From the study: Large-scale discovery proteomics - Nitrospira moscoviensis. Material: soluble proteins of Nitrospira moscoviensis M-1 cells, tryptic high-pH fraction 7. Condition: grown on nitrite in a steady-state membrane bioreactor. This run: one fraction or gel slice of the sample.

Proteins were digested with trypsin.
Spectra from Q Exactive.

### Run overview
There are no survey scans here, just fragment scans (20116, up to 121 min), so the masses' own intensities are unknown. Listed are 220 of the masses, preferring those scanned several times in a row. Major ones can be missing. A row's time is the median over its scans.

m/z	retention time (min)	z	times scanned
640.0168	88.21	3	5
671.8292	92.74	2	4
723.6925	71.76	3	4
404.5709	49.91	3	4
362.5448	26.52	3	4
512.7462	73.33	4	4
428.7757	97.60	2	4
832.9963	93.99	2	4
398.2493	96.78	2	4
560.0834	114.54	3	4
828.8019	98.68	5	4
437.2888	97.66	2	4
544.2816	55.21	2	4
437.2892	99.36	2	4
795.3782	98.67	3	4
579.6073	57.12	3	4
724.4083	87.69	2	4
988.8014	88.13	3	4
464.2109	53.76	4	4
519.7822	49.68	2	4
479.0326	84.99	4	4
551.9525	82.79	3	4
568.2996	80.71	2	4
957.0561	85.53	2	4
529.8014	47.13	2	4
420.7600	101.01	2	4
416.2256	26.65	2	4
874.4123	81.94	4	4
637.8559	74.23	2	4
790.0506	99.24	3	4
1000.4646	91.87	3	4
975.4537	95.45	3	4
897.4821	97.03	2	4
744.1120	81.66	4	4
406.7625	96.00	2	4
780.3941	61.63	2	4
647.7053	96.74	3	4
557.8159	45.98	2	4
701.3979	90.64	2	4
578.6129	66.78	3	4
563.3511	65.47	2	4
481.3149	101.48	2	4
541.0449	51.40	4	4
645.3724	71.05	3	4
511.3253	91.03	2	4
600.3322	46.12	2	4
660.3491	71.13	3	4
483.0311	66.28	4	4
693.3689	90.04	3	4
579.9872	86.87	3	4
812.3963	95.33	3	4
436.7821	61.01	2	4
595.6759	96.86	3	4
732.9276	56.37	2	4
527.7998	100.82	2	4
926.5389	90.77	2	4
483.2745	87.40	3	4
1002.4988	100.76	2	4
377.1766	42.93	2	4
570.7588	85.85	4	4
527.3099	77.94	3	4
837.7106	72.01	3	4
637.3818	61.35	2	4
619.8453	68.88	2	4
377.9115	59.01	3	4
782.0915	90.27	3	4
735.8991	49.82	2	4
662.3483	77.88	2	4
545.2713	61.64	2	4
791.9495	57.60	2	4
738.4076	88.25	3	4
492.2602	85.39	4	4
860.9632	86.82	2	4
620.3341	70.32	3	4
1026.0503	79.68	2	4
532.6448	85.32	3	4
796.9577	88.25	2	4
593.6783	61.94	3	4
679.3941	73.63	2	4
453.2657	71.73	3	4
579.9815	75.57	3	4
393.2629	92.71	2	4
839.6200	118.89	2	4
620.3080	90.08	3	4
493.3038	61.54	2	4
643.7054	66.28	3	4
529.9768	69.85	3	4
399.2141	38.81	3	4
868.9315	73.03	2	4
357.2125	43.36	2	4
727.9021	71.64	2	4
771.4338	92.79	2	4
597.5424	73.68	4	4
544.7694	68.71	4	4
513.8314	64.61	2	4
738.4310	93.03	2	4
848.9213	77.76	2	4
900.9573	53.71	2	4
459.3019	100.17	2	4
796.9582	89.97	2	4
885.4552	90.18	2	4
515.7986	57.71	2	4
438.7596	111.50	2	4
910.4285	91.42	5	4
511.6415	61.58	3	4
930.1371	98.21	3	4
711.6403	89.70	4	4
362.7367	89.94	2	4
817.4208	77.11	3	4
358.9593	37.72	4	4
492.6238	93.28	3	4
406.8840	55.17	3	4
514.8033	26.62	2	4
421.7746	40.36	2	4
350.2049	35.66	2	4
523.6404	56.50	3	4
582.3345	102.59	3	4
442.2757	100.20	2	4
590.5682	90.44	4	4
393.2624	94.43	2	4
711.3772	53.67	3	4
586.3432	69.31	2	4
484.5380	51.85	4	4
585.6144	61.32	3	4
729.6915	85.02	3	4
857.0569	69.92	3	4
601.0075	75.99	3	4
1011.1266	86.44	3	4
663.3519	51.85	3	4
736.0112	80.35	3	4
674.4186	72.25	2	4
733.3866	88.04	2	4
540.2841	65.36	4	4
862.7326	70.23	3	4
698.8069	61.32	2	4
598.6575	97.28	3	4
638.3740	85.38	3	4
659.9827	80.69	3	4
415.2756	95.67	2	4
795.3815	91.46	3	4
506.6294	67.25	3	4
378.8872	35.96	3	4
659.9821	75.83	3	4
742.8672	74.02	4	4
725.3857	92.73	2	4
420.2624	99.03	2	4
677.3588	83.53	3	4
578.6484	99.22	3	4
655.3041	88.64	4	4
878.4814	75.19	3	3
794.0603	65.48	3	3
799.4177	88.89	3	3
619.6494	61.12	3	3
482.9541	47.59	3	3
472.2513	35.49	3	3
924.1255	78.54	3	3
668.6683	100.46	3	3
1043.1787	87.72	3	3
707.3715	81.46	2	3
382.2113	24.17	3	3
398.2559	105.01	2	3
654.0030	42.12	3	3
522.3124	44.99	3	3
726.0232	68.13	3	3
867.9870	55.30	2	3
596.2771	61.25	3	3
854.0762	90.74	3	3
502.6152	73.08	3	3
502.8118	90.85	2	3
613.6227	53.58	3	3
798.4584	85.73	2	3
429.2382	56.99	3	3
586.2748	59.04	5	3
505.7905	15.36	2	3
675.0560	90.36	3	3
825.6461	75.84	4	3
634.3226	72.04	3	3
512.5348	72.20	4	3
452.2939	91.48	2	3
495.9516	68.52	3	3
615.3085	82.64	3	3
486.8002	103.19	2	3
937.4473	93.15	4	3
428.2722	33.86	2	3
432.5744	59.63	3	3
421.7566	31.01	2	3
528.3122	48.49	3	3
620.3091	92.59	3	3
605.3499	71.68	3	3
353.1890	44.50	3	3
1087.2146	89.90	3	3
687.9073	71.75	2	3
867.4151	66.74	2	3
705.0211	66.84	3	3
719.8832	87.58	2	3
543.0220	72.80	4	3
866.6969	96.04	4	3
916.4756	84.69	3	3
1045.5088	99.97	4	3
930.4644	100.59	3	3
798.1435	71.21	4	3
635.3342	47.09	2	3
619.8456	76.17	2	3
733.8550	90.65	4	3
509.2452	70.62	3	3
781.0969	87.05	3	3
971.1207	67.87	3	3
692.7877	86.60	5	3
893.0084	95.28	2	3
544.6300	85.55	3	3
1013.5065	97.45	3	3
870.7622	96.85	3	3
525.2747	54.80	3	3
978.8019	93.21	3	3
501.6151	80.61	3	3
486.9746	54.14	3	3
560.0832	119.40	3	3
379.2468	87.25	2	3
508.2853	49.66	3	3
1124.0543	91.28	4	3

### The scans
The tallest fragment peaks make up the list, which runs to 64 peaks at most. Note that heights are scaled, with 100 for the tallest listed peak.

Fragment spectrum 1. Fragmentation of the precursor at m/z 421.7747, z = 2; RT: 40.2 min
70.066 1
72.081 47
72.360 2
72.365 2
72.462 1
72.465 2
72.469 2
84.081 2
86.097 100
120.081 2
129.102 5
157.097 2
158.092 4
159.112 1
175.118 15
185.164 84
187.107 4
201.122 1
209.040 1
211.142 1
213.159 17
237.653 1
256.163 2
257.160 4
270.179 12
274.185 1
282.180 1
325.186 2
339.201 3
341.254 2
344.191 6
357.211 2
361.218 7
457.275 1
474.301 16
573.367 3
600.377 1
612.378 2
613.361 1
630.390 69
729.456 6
Call: LVGVISVR - 99%
Annotation:
72.081 immonium V
86.097 immonium L/I
129.102 int VG-CO
157.097 int VG
158.092 y1-NH3
159.112 int SV-CO
175.118 y1
185.164 a2
187.107 int SV
201.122 int IS
213.159 b2
237.653 y4²⁺
256.163 int VGV
257.160 y2-NH3
270.179 b3
274.185 y2
344.191 y3-NH3
357.211 int GVIS
361.218 y3
457.275 y4-NH3
474.301 y4
573.367 y5
612.378 y6-H2O
613.361 y6-NH3
630.390 y6
729.456 y7

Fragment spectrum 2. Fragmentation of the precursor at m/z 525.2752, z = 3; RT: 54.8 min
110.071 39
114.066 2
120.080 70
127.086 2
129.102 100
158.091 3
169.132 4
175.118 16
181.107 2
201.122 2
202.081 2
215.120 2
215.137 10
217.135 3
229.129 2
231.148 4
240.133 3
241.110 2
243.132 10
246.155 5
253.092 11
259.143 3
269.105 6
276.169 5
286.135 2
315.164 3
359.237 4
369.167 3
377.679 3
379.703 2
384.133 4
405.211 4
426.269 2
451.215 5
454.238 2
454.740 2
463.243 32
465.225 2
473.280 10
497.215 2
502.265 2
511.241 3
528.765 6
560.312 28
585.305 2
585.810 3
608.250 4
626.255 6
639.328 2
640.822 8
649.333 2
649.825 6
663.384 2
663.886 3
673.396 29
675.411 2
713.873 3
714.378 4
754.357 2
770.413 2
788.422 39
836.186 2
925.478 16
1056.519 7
Call: FKELMHDLSNIAR - 99%
Annotation:
110.071 immonium H
120.080 immonium F
158.091 y1-NH3
175.118 y1
201.122 int LS
202.081 int SN
215.137 int EL-CO
229.129 y2-NH3
241.110 int MH-CO
243.132 int EL
246.155 y2
253.092 int HD
259.143 b2-NH3
269.105 int MH
276.169 b2
315.164 int LSN
359.237 y3
384.133 int MHD
405.211 b3
451.215 b7²⁺
454.238 y8-H2O²⁺
454.740 y8-H2O²⁺ isotope
463.243 y8²⁺
473.280 y4
497.215 int LMHD
502.265 int KELM
528.765 y9²⁺
560.312 y5
585.305 y10²⁺
585.810 y10²⁺ isotope
640.822 y11-H2O²⁺
649.333 b5
649.825 y11²⁺
673.396 y6
713.873 y12²⁺
714.378 y12²⁺ isotope
770.413 y7-H2O
788.422 y7
925.478 y8
1056.519 y9

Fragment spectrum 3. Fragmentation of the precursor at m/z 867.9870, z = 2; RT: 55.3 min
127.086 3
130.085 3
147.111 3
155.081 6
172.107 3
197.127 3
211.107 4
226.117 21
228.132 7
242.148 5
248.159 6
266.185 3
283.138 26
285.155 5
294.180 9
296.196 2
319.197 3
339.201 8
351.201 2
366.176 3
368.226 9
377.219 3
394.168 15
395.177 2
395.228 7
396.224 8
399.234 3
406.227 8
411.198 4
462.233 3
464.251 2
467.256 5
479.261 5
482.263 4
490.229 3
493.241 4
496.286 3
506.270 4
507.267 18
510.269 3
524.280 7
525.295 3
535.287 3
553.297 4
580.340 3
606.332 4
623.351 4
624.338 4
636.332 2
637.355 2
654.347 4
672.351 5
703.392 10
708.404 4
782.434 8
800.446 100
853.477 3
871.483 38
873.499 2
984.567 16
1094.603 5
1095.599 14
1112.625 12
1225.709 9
Call: VQGPQIQIAPPVTSATK - 99%
Annotation:
127.086 int GP-CO
130.085 y1-NH3
147.111 y1
155.081 int GP
197.127 int PV
211.107 b2-NH3
226.117 int PQ
228.132 b2
242.148 int QI
248.159 y2
283.138 int QGP
285.155 b3
294.180 int PPV
319.197 y3
339.201 int PQI
395.228 int PPVT
396.224 int GPQI
406.227 y4
411.198 int QGPQ
467.256 int PQIQ
493.241 b5-NH3
507.267 y5
510.269 b5
553.297 int PPVTSA
580.340 int PQIQI
623.351 b6
703.392 y7
782.434 y8-H2O
800.446 y8
853.477 y9-H2O
871.483 y9
984.567 y10
1094.603 y11-H2O
1095.599 y11-NH3
1112.625 y11
1225.709 y12

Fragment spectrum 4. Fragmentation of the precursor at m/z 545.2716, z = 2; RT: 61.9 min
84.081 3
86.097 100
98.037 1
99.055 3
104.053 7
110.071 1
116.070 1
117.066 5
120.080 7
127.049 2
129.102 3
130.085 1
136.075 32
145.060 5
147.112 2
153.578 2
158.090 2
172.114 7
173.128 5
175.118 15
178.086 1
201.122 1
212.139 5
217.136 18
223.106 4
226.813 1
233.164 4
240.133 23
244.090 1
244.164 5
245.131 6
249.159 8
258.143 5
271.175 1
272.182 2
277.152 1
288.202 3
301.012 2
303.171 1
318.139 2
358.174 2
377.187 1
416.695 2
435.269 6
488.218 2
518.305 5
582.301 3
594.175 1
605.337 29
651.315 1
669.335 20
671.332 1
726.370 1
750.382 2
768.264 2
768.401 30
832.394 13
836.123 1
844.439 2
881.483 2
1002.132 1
Call: GSLYSM(ox)FIR - 99%
Annotation:
86.097 immonium L/I
104.053 immonium M
117.066 a2
120.080 immonium F
127.049 b2-H2O
136.075 immonium Y
145.060 b2
158.090 y1-NH3
173.128 int SL-CO
175.118 y1
201.122 int SL
240.133 b3-H2O
249.159 int LY-CO
258.143 b3
271.175 y2-NH3
277.152 int LY
288.202 y2
435.269 y3
518.305 y4-CH4SO
582.301 y4
605.337 y5-CH4SO
669.335 y5
768.401 y6-CH4SO
832.394 y6
881.483 y7-CH4SO

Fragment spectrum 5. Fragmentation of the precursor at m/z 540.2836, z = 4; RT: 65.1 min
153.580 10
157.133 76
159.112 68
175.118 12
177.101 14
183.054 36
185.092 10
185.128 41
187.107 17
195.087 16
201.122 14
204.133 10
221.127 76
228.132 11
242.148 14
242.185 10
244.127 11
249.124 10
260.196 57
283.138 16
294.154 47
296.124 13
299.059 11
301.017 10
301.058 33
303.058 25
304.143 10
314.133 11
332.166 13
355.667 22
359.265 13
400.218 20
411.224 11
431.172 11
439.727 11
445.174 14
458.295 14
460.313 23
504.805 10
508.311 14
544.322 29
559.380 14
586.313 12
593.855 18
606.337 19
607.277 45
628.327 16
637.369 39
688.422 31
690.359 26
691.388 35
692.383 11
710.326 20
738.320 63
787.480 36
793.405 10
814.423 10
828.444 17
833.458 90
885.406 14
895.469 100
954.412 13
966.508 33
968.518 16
Call: VGHPSEMFSVGDKVEVTVLK - 99%
Annotation:
242.185 y2-H2O
244.127 int SVG
260.196 y2
294.154 b3
296.124 int PSE-H2O
304.143 b6²⁺
314.133 int PSE
359.265 y3
400.218 int VGDK
445.174 int PSEM
458.295 y8²⁺
460.313 y4
544.322 y10²⁺
559.380 y5
593.855 y11²⁺
607.277 b6
637.369 y12²⁺
688.422 y6
710.326 a7
738.320 b7
787.480 y7
954.412 b9-H2O

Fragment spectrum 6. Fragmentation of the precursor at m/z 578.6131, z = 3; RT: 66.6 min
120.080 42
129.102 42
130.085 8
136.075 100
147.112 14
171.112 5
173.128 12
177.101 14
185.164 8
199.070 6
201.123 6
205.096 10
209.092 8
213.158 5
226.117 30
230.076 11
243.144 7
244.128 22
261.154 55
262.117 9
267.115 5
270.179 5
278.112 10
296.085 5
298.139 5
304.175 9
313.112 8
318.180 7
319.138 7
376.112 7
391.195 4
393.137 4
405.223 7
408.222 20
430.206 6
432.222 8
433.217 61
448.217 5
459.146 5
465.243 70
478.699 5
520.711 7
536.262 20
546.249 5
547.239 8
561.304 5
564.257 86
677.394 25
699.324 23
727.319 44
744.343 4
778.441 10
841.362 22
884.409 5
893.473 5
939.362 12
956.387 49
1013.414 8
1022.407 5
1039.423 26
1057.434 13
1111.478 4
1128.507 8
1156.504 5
Call: RFEMYNDTVLGFNK - 99%
Annotation:
120.080 immonium F
129.102 y1-H2O
130.085 y1-NH3
136.075 immonium Y
147.112 y1
171.112 int LG
173.128 int TV-CO
177.101 int GF-CO
185.164 int VL-CO
201.123 int TV
205.096 int GF
213.158 int VL
230.076 int ND
243.144 y2-H2O
244.128 y2-NH3
261.154 y2
262.117 int FN
270.179 int VLG
278.112 int YN
304.175 b2
318.180 int LGF
319.138 int GFN
391.195 y3-NH3
393.137 int YND
405.223 a3
408.222 y3
432.222 int LGFN
433.217 b3
448.217 y4-NH3
465.243 y4
478.699 b7²⁺
520.711 b8-NH3²⁺
536.262 a4
546.249 b4-H2O
561.304 y5-NH3
564.257 b4
677.394 y6
699.324 a5
727.319 b5
778.441 y7
841.362 b6
893.473 y8
939.362 b7-NH3
956.387 b7
1039.423 b8-H2O
1057.434 b8
1128.507 a9
1156.504 b9

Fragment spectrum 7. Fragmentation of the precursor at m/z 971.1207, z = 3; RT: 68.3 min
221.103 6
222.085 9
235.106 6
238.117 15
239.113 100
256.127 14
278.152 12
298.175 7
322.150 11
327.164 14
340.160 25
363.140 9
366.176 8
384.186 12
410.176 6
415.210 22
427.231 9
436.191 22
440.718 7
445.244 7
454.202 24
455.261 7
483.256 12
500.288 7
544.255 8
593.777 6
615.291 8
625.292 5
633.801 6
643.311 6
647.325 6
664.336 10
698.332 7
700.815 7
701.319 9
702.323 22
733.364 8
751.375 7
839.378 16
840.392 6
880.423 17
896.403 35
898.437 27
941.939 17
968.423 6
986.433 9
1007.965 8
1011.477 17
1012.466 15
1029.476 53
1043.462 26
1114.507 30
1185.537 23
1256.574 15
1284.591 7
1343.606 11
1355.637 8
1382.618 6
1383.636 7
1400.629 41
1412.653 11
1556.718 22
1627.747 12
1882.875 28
Call: THTNPLSFMPSAAGVGSAAAFGHSAEHMK - 99%
Annotation:
221.103 b2-H2O
235.106 int SF
238.117 int PSA-H2O
239.113 b2
256.127 int PSA
278.152 y2
298.175 int PLS
322.150 b3-H2O
327.164 int PSAA
340.160 b3
384.186 int PSAAG
415.210 y3
436.191 b4-H2O
440.718 b8-H2O²⁺
445.244 int PLSF
454.202 b4
483.256 int PSAAGV
544.255 y4
615.291 y5
633.801 b12-H2O²⁺
664.336 b6
700.815 y14²⁺
701.319 y14²⁺ isotope
702.323 y6
733.364 b7-H2O
751.375 b7
839.378 y7
880.423 b8-H2O
896.403 y8
898.437 b8
941.939 y20²⁺
1011.477 b9-H2O
1029.476 b9
1043.462 y9
1114.507 y10
1185.537 y11
1256.574 y12
1284.591 b12
1343.606 y13
1355.637 b13
1382.618 y14-H2O
1400.629 y14
1412.653 b14
1556.718 y16
1627.747 y17
1882.875 y20

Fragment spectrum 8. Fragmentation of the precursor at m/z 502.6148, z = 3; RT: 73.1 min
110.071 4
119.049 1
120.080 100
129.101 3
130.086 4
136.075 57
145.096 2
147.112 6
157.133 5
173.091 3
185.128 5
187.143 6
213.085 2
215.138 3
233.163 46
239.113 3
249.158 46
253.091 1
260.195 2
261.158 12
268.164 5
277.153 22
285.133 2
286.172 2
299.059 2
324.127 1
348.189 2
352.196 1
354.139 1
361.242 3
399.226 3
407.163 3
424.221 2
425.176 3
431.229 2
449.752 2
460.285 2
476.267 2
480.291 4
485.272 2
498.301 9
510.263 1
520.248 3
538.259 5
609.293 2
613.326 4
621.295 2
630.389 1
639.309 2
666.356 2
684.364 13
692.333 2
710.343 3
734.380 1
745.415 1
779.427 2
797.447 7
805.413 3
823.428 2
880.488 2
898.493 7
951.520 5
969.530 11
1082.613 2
Call: FLYLATLADHTIK - 99%
Annotation:
110.071 immonium H
120.080 immonium F
129.101 y1-H2O
130.086 y1-NH3
136.075 immonium Y
145.096 int AT-CO
147.112 y1
157.133 int LA-CO
173.091 int AT
185.128 int LA
187.143 int TL-CO
215.138 int TL
233.163 a2
239.113 int HT
249.158 int LY-CO
253.091 int DH
260.195 y2
261.158 b2
268.164 int LAT-H2O
277.153 int LY
286.172 int LAT
324.127 int ADH
348.189 int YLA
352.196 int HTI
354.139 int DHT
361.242 y3
399.226 y7²⁺
424.221 b3
425.176 int ADHT
449.752 y8²⁺
476.267 y9-H2O²⁺
480.291 y4-H2O
485.272 y9²⁺
498.301 y4
613.326 y5
666.356 y6-H2O
684.364 y6
797.447 y7
880.488 y8-H2O
898.493 y8
951.520 y9-H2O
969.530 y9
1082.613 y10

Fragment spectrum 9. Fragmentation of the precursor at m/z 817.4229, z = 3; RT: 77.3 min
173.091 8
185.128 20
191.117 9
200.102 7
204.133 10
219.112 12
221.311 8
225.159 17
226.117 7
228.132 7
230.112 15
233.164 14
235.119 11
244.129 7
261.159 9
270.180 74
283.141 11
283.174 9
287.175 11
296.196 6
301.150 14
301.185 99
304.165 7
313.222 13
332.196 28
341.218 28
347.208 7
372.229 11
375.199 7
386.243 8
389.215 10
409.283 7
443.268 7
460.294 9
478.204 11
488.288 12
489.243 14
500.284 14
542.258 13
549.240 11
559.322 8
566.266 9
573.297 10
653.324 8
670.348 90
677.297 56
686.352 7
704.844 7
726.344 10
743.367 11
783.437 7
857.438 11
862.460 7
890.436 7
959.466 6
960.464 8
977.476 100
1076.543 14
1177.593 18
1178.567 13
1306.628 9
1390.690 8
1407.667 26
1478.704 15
Call: GVLAFLAATQATETVPHQDAQPGK - 99%
Annotation:
173.091 int AT
185.128 int LA
191.117 int AF-CO
200.102 int QA
204.133 y2
219.112 int AF
226.117 int QP
230.112 int TQ
233.164 int FL-CO
235.119 int PH
244.129 int AAT
261.159 int FL
270.180 b3
283.141 int QPG
283.174 y3-H2O
301.150 int ATQ
301.185 y3
313.222 a4
332.196 int LAF
341.218 b4
478.204 int PHQD
488.288 b5
489.243 y9²⁺
500.284 y5
549.240 int PHQDA
677.297 int PHQDAQ
726.344 y7-NH3
743.367 y7
959.466 y9-H2O
960.464 y9-NH3
977.476 y9
1076.543 y10
1177.593 y11
1306.628 y12
1407.667 y13
1478.704 y14

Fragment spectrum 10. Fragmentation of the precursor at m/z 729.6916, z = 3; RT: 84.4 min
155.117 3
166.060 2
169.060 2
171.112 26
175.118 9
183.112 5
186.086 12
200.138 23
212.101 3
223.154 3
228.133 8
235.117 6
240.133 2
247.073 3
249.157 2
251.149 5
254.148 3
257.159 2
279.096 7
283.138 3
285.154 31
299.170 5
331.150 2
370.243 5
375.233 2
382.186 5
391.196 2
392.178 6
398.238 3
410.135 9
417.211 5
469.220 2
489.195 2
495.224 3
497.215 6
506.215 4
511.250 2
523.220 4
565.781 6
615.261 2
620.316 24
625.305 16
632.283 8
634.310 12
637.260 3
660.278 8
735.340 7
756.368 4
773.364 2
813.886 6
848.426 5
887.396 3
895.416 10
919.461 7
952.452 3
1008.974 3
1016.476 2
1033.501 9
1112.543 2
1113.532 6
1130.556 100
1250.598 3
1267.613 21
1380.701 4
Call: VANLYDMIHPNALDNMTVR - 99%
Annotation:
171.112 b2
175.118 y1
186.086 int AN
200.138 int NL-CO
212.101 int PN
223.154 int IH-CO
228.133 int NL
235.117 int HP
247.073 int DM
251.149 int IH
257.159 a3
279.096 int YD
283.138 int PNA
285.154 b3
299.170 int ANL
370.243 a4
375.233 y3
382.186 int MIH
391.196 int NLY
392.178 int LYD
398.238 b4
410.135 int YDM
497.215 int DMIH
511.250 int PNALD
523.220 int LYDM
565.781 y10²⁺
620.316 y5
625.305 y11-H2O²⁺
634.310 y11²⁺
735.340 y6
756.368 y13²⁺
813.886 y14²⁺
848.426 y7
895.416 y15²⁺
919.461 y8
1008.974 y17²⁺
1016.476 y9-NH3
1033.501 y9
1112.543 y10-H2O
1113.532 y10-NH3
1130.556 y10
1250.598 b11-H2O
1267.613 y11
1380.701 y12

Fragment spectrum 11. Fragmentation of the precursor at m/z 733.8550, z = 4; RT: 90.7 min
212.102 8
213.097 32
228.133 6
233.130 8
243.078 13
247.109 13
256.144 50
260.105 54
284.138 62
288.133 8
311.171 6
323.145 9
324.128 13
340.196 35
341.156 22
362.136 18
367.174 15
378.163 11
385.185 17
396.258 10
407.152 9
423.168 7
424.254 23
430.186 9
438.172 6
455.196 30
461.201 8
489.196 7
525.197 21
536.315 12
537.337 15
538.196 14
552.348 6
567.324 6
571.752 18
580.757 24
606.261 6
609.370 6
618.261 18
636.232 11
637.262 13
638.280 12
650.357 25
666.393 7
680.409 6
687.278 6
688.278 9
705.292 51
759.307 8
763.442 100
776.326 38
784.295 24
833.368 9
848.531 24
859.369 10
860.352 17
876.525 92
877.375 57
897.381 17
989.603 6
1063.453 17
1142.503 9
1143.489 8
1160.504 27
Call: MQYDVM(ox)IPGGKPVGGLIPWTASYNQGH - 99%
Annotation:
212.102 int PGG
213.097 y2
228.133 int GGL
243.078 b2-NH3
247.109 int VM(ox)
256.144 int PW-CO
260.105 b2
284.138 int PW
288.133 int WT
311.171 int PVGG
323.145 y3-H2O
324.128 y3-NH3
340.196 int PGGK
341.156 y3
362.136 int DVM(ox)
367.174 int PWT-H2O
378.163 int YDV
385.185 int PWT
407.152 int QYD
423.168 b3
424.254 int PVGGL
430.186 y8-H2O²⁺
438.172 y4-NH3
455.196 y4
525.197 int YDVM(ox)
536.315 int PGGKPV
537.337 int PVGGLI
538.196 b4
571.752 y10-H2O²⁺
580.757 y10²⁺
618.261 y5
637.262 b5
687.278 y6-H2O
705.292 y6
759.307 y7-NH3
776.326 y7
784.295 b6
859.369 y8-H2O
860.352 y8-NH3
877.375 y8
897.381 b7
1063.453 y9
1142.503 y10-H2O
1143.489 y10-NH3
1160.504 y10

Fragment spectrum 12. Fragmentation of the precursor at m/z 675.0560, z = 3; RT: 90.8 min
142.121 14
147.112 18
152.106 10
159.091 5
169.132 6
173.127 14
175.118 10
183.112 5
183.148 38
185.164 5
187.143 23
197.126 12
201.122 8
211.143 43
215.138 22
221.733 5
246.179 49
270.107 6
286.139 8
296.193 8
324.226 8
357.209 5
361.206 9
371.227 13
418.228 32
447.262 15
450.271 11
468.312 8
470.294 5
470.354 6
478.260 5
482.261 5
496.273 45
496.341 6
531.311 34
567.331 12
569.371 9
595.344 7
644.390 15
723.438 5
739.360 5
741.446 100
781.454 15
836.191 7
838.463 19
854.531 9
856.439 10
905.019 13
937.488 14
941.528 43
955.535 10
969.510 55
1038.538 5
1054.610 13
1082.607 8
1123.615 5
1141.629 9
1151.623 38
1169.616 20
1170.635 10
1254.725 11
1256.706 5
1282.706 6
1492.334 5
Call: LTVVRPDGMISLPLIGDVK - 99%
Annotation:
147.112 y1
173.127 int TV-CO
183.112 int TV-H2O
183.148 int LP-CO
187.143 a2
197.126 b2-H2O
201.122 int TV
211.143 int LP
215.138 b2
246.179 y2
270.107 int PDG
286.139 int IGD
296.193 b3-H2O
324.226 int LPL
361.206 y3
371.227 y7²⁺
418.228 y4
496.273 int PLIGD
531.311 y5
569.371 b5
595.344 int PLIGDV
644.390 y6
723.438 y7-H2O
741.446 y7
781.454 b7
838.463 b8
854.531 y8
905.019 y17²⁺
955.535 y18²⁺
969.510 b9
1082.607 b10
1141.629 a11
1151.623 b11-H2O
1169.616 b11
1282.706 b12

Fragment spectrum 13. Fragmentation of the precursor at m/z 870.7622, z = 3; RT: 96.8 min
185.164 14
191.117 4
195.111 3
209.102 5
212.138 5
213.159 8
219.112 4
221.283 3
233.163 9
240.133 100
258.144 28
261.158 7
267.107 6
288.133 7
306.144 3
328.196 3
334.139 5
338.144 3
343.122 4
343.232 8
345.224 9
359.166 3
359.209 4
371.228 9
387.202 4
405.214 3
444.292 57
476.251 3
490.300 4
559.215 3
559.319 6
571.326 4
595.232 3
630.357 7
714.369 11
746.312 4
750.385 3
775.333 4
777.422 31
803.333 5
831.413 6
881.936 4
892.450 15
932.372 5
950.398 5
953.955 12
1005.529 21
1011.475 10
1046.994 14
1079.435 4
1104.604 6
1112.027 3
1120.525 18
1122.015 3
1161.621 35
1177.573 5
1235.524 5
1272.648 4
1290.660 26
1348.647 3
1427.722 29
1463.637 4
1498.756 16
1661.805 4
Call: GTVIFADGSTYAHEGVLDFADVGLR - 99%
Annotation:
185.164 int VI-CO
191.117 int FA-CO
209.102 int AH
213.159 int VI
219.112 int FA
233.163 int IF-CO
240.133 b3-H2O
258.144 b3
261.158 int IF
267.107 int HE
328.196 y3-NH3
334.139 int FAD
338.144 int AHE
343.232 a4
345.224 y3
371.228 b4
444.292 y4
559.319 y5
571.326 b6-H2O
630.357 y6
714.369 y13²⁺
777.422 y7
831.413 y15²⁺
881.936 y16²⁺
892.450 y8
953.955 y18²⁺
1005.529 y9
1011.475 y19²⁺
1046.994 y20²⁺
1104.604 y10
1112.027 y21-NH3²⁺
1120.525 y21²⁺
1161.621 y11
1272.648 y12-H2O
1290.660 y12
1427.722 y13
1498.756 y14
1661.805 y15

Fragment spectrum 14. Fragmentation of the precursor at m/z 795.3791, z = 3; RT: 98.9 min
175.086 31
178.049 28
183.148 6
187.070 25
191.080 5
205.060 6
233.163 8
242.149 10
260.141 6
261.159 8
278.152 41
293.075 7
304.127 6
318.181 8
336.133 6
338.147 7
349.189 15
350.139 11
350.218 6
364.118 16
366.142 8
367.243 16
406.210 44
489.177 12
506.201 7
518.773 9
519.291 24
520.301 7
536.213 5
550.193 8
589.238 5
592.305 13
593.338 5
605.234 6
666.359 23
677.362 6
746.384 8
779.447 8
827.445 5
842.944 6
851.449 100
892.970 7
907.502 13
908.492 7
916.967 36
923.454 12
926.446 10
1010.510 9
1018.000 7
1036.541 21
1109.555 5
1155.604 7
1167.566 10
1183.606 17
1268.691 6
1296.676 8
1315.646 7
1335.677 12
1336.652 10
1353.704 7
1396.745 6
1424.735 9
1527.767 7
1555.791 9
Call: ADYWM(ox)PLRPESDGALFLGAMK - 98%
Annotation:
187.070 b2
233.163 int LF-CO
242.149 int GAL
260.141 y2-H2O
261.159 int LF
278.152 y2
318.181 int FLG
349.189 y3
350.139 b3
367.243 int PLR
406.210 y4
519.291 y5
536.213 b4
593.338 int PLRPE
666.359 y6
746.384 y14²⁺
779.447 y7
842.944 y16-NH3²⁺
851.449 y16²⁺
907.502 y9
1018.000 y18²⁺
1109.555 y11
1335.677 y13

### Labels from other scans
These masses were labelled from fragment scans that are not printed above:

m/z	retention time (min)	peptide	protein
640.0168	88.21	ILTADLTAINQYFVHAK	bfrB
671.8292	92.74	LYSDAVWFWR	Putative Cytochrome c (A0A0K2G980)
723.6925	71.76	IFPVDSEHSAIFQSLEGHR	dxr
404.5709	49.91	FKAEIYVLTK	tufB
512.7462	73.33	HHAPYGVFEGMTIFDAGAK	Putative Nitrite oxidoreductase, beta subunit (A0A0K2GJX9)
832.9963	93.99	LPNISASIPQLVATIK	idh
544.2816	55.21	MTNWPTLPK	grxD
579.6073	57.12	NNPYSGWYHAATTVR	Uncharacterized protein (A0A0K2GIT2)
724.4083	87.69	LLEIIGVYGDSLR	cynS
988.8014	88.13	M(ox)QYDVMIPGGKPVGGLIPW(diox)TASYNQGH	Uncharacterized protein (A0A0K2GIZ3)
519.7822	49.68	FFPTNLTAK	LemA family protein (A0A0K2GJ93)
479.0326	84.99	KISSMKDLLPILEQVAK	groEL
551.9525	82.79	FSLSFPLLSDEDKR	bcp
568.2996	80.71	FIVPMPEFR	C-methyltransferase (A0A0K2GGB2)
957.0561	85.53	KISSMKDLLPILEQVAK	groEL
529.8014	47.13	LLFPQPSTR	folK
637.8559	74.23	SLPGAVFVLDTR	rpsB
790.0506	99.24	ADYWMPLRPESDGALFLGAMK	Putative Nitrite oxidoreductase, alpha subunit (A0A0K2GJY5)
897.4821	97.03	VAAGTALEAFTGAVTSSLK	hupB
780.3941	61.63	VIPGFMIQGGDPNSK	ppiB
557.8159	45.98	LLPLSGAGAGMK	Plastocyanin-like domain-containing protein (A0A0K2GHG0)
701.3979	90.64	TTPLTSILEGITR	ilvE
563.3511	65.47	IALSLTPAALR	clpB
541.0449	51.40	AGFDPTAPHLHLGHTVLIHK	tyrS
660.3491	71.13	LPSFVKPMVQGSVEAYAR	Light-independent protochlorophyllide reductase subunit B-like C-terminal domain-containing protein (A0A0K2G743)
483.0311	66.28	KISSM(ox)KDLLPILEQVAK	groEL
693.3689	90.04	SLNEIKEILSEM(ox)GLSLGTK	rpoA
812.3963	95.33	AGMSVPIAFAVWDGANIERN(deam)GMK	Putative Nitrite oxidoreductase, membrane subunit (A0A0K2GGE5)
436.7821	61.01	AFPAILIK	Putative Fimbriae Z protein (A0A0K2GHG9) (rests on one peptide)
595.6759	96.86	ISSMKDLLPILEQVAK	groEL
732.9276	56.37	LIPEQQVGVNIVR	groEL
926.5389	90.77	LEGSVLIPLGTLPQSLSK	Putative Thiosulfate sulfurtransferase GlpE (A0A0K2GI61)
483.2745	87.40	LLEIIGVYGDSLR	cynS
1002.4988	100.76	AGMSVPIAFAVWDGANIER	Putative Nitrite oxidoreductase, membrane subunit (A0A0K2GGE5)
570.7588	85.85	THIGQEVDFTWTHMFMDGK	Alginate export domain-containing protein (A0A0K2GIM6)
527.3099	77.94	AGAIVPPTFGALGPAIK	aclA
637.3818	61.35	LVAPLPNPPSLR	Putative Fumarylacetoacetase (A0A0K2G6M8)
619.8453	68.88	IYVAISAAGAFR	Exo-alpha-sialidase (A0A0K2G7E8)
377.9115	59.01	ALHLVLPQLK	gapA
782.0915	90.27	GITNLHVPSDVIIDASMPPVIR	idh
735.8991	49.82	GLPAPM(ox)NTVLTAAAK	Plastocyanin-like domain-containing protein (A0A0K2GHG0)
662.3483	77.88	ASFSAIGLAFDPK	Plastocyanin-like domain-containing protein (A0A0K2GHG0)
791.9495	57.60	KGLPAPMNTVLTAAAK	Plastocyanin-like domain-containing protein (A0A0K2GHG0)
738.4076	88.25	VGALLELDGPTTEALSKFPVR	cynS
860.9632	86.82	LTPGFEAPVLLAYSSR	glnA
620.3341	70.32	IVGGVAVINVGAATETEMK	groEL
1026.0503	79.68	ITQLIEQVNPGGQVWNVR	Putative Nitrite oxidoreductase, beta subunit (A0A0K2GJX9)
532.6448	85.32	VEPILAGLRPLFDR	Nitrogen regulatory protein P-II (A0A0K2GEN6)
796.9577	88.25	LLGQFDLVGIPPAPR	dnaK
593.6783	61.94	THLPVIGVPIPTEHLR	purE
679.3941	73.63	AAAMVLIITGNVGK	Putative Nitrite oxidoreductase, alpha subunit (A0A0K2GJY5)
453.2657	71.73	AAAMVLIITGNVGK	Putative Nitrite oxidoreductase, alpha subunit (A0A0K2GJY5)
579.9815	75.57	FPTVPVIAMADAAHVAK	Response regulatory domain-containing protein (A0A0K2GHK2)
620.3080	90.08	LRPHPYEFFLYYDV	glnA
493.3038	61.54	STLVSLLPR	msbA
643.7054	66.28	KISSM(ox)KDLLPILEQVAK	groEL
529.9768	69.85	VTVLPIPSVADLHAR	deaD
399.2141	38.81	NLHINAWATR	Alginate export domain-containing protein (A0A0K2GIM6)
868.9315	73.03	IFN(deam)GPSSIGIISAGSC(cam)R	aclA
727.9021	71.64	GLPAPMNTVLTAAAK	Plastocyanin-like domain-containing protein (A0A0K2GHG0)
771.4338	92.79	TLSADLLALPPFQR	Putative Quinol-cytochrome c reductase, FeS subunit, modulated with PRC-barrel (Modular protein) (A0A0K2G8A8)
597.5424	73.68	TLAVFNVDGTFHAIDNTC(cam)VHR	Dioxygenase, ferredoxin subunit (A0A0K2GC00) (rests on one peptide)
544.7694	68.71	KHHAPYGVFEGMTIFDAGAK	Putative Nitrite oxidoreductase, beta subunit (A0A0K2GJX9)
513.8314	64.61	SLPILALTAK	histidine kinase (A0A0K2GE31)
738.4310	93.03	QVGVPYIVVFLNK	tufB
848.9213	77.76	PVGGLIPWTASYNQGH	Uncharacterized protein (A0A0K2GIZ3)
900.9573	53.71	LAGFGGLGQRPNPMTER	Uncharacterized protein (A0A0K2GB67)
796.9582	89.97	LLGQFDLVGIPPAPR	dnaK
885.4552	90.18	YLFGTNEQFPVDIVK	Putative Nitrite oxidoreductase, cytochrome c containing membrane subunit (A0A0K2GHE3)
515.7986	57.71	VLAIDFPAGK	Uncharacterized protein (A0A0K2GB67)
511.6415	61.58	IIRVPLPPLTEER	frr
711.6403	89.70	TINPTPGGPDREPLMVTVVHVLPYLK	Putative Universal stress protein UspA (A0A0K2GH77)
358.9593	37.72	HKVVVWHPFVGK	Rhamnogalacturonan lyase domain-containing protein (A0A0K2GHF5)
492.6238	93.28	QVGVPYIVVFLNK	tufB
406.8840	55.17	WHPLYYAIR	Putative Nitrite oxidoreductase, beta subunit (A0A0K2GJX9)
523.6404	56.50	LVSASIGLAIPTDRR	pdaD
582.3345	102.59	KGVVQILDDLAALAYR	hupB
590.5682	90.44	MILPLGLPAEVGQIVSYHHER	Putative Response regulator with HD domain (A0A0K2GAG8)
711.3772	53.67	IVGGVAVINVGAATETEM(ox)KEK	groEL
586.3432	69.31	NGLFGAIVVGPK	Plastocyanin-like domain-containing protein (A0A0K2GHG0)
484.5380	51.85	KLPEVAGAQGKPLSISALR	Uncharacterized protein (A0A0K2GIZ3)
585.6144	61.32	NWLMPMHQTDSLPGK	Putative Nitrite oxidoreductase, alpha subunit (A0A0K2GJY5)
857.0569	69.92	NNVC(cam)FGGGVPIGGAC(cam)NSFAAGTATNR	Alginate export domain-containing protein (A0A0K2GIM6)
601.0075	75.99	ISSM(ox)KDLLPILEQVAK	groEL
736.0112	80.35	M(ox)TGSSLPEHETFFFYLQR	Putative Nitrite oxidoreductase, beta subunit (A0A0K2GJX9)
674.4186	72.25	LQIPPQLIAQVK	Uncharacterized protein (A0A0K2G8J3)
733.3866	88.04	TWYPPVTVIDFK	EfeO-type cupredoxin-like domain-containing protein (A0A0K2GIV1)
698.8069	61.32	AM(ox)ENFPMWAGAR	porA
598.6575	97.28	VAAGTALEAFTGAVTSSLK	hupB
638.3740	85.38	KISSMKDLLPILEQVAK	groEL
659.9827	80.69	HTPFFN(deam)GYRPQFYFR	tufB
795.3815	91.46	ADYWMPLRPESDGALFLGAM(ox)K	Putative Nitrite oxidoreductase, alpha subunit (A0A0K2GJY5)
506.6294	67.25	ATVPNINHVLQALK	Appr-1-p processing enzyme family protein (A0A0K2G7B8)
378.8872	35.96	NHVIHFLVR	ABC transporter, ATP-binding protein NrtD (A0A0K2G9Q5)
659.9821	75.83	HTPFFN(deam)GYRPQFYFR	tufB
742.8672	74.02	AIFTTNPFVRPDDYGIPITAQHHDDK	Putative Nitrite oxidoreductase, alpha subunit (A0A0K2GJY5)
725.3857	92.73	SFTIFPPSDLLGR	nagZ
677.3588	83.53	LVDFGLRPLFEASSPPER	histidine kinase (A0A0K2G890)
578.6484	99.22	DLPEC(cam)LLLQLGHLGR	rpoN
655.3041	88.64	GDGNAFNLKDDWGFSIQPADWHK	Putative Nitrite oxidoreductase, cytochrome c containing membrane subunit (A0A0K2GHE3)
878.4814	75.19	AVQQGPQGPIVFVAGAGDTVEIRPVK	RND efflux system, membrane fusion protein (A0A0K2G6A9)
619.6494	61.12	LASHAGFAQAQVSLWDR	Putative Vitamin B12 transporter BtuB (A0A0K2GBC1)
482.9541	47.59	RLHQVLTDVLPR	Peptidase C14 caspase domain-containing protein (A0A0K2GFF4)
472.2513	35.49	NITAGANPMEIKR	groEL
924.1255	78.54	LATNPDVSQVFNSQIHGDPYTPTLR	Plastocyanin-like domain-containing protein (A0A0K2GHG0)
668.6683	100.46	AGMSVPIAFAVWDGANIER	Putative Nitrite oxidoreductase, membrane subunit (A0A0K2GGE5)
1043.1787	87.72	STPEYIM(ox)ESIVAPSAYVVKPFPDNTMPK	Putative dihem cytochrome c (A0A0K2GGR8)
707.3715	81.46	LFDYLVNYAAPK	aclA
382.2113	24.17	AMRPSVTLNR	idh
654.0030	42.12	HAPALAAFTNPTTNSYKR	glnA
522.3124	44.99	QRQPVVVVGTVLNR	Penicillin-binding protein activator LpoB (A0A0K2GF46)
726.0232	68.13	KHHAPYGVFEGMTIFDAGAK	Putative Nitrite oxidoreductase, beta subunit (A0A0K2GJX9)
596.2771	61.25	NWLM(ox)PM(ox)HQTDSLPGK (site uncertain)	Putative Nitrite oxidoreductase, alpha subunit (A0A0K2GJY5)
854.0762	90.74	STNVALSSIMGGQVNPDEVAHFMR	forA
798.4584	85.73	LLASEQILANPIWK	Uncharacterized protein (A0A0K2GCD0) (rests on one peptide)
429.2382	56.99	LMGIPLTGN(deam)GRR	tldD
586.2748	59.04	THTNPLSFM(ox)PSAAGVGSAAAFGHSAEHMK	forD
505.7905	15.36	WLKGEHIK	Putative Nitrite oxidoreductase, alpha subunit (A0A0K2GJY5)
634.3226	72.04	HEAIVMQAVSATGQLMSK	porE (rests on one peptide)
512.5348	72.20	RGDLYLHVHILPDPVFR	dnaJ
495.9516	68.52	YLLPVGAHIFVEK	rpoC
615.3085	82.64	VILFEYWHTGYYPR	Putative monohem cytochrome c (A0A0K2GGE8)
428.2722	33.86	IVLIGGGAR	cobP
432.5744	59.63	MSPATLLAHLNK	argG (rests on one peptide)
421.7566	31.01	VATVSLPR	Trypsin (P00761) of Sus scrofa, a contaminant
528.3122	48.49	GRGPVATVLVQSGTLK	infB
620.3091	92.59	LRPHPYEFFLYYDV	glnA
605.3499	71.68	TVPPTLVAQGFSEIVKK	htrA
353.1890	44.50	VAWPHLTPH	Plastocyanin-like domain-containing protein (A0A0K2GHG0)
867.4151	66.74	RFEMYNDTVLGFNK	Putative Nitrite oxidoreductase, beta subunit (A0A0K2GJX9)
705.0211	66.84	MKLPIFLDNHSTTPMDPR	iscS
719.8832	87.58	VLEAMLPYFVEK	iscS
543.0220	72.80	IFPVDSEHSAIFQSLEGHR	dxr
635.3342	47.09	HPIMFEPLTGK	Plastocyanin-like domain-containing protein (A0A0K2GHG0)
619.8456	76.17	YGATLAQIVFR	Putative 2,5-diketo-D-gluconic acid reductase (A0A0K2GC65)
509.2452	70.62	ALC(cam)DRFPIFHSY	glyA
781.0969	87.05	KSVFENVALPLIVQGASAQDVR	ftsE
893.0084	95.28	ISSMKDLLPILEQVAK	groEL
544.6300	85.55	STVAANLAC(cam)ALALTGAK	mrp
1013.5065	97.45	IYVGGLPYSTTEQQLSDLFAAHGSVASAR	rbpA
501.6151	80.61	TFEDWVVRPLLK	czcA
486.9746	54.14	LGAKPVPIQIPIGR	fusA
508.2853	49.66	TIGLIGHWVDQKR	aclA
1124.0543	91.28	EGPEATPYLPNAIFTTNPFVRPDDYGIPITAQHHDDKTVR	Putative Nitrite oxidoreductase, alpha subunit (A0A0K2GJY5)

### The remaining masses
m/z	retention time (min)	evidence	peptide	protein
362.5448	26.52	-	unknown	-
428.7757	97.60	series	probably a PEG-type polymer or detergent, in a series 44.026 Da apart in neutral mass	-
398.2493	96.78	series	probably a PEG-type polymer or detergent, in a series 44.026 Da apart in neutral mass	-
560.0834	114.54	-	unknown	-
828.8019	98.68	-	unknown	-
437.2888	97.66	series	probably a PEG-type polymer or detergent, in a series 44.026 Da apart in neutral mass	-
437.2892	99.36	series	probably a PEG-type polymer or detergent, in a series 44.026 Da apart in neutral mass	-
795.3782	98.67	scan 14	ADYWM(ox)PLRPESDGALFLGAMK	Putative Nitrite oxidoreductase, alpha subunit (A0A0K2GJY5)
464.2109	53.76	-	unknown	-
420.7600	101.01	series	probably a PEG-type polymer or detergent, in a series 44.026 Da apart in neutral mass	-
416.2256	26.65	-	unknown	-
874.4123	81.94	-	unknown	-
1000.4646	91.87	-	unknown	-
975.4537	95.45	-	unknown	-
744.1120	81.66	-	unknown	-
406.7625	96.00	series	probably a PEG-type polymer or detergent, in a series 44.026 Da apart in neutral mass	-
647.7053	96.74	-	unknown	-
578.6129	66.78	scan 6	RFEMYNDTVLGFNK	Putative Nitrite oxidoreductase, beta subunit (A0A0K2GJX9)
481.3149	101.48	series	probably a PEG-type polymer or detergent, in a series 44.026 Da apart in neutral mass	-
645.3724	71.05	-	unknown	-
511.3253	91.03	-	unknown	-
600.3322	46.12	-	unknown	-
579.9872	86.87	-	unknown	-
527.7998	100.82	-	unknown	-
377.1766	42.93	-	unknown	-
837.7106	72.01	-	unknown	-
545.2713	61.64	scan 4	GSLYSM(ox)FIR	Uncharacterized protein (A0A0K2GJ68)
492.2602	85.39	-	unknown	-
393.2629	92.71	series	probably a PEG-type polymer or detergent, in a series 44.026 Da apart in neutral mass	-
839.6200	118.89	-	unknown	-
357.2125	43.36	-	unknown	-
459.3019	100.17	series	probably a PEG-type polymer or detergent, in a series 44.026 Da apart in neutral mass	-
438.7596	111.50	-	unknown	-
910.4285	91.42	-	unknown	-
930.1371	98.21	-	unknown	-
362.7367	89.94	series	probably a PEG-type polymer or detergent, in a series 44.026 Da apart in neutral mass	-
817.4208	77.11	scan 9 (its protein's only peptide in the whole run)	GVLAFLAATQATETVPHQDAQPGK	Putative Amylo-alpha-1,6-glucosidase (A0A0K2GEB6) (rests on one peptide)
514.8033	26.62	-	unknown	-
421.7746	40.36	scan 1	LVGVISVR	CBS domain-containing protein (A0A0K2GB69)
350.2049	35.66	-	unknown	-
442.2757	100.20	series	probably a PEG-type polymer or detergent, in a series 44.026 Da apart in neutral mass	-
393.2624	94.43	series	probably a PEG-type polymer or detergent, in a series 44.026 Da apart in neutral mass	-
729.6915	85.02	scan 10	VANLYDMIHPNALDNMTVR	bcp3
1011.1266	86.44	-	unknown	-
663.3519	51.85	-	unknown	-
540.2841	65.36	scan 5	VGHPSEMFSVGDKVEVTVLK	rpsA
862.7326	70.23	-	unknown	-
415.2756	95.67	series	probably a PEG-type polymer or detergent, in a series 44.026 Da apart in neutral mass	-
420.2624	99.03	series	probably a PEG-type polymer or detergent, in a series 44.026 Da apart in neutral mass	-
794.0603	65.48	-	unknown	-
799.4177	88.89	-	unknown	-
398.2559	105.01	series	probably a PEG-type polymer or detergent, in a series 44.026 Da apart in neutral mass	-
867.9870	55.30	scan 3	VQGPQIQIAPPVTSATK	Uncharacterized protein (A0A0K2G824)
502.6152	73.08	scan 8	FLYLATLADHTIK	Gamma-glutamylcyclotransferase (A0A0K2GB37)
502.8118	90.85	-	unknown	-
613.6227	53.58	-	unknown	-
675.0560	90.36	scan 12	LTVVRPDGMISLPLIGDVK	Uncharacterized protein (A0A0K2GGR2)
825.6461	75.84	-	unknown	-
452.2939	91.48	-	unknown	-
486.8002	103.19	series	probably a PEG-type polymer or detergent, in a series 44.026 Da apart in neutral mass	-
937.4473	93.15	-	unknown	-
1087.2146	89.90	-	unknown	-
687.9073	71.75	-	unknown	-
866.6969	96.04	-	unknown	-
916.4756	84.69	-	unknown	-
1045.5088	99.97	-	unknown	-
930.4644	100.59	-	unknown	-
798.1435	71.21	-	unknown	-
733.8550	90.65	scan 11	MQYDVM(ox)IPGGKPVGGLIPWTASYNQGH	Uncharacterized protein (A0A0K2GIZ3)
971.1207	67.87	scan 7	THTNPLSFMPSAAGVGSAAAFGHSAEHMK	forD
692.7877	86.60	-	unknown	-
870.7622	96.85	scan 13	GTVIFADGSTYAHEGVLDFADVGLR	RND efflux system, membrane fusion protein (A0A0K2G6A9)
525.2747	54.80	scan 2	FKELMHDLSNIAR	aroF
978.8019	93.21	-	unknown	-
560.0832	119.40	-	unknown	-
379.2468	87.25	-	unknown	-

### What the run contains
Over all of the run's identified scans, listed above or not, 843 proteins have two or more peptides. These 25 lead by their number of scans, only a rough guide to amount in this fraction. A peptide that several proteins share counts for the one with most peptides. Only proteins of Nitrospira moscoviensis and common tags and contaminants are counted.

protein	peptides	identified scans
Putative Nitrite oxidoreductase, alpha subunit (NITMOv2_4538, A0A0K2GJY5)	88	343
Chaperonin GroEL (groEL, A0A0K2G9S5)	57	288
Plastocyanin-like domain-containing protein (NITMOv2_3660, A0A0K2GHG0)	60	166
Putative Nitrite oxidoreductase, beta subunit (NITMOv2_4533, A0A0K2GJX9)	30	142
Glutamine synthetase (glnA, A0A0K2G9R8)	27	95
Isocitrate dehydrogenase [NADP] (idh, A0A0K2G8E9)	32	89
Alginate export domain-containing protein (NITMOv2_4425, A0A0K2GIM6)	21	82
Uncharacterized protein (NITMOv2_4475, A0A0K2GIZ3)	16	78
Putative Nitrite oxidoreductase, cytochrome c containing membrane subunit (NITMOv2_3640, A0A0K2GHE3)	26	72
Elongation factor Tu (tufB, A0A0K2G9S8)	19	71
Cyanate hydratase (cynS, A0A0K2GAS4)	14	62
Uncharacterized protein (NITMOv2_1768, A0A0K2GB67)	14	61
Putative Nitrite oxidoreductase, membrane subunit (NITMOv2_3624, A0A0K2GGE5)	12	53
Peroxiredoxin (bcp3, A0A0K2GCR5)	14	50
DNA-directed RNA polymerase subunit beta' (rpoC, A0A0K2G9J9)	22	49
Chaperone protein DnaK (dnaK, A0A0K2GDF1)	21	49
ATP synthase subunit beta (atpD, A0A0K2G7Z8)	14	46
ATP citrate lyase, alpha subunit (aclA, A0A0K2G940)	16	45
Aconitate hydratase A (acnA, A0A0K2G845)	17	42
Pyruvate, phosphate dikinase (ppdK, A0A0K2GF53)	18	41
Peroxiredoxin (bcp2, A0A0K2GIB3)	11	40
Uncharacterized protein (NITMOv2_4476, A0A0K2GIT2)	9	39
Putative RNA-binding protein RbpA (rbpA, A0A0K2GGK5)	6	38
DNA-directed RNA polymerase subunit beta (rpoB, A0A0K2GAJ6)	18	36
Co-chaperonin GroES (groS, A0A0K2GAU8)	7	30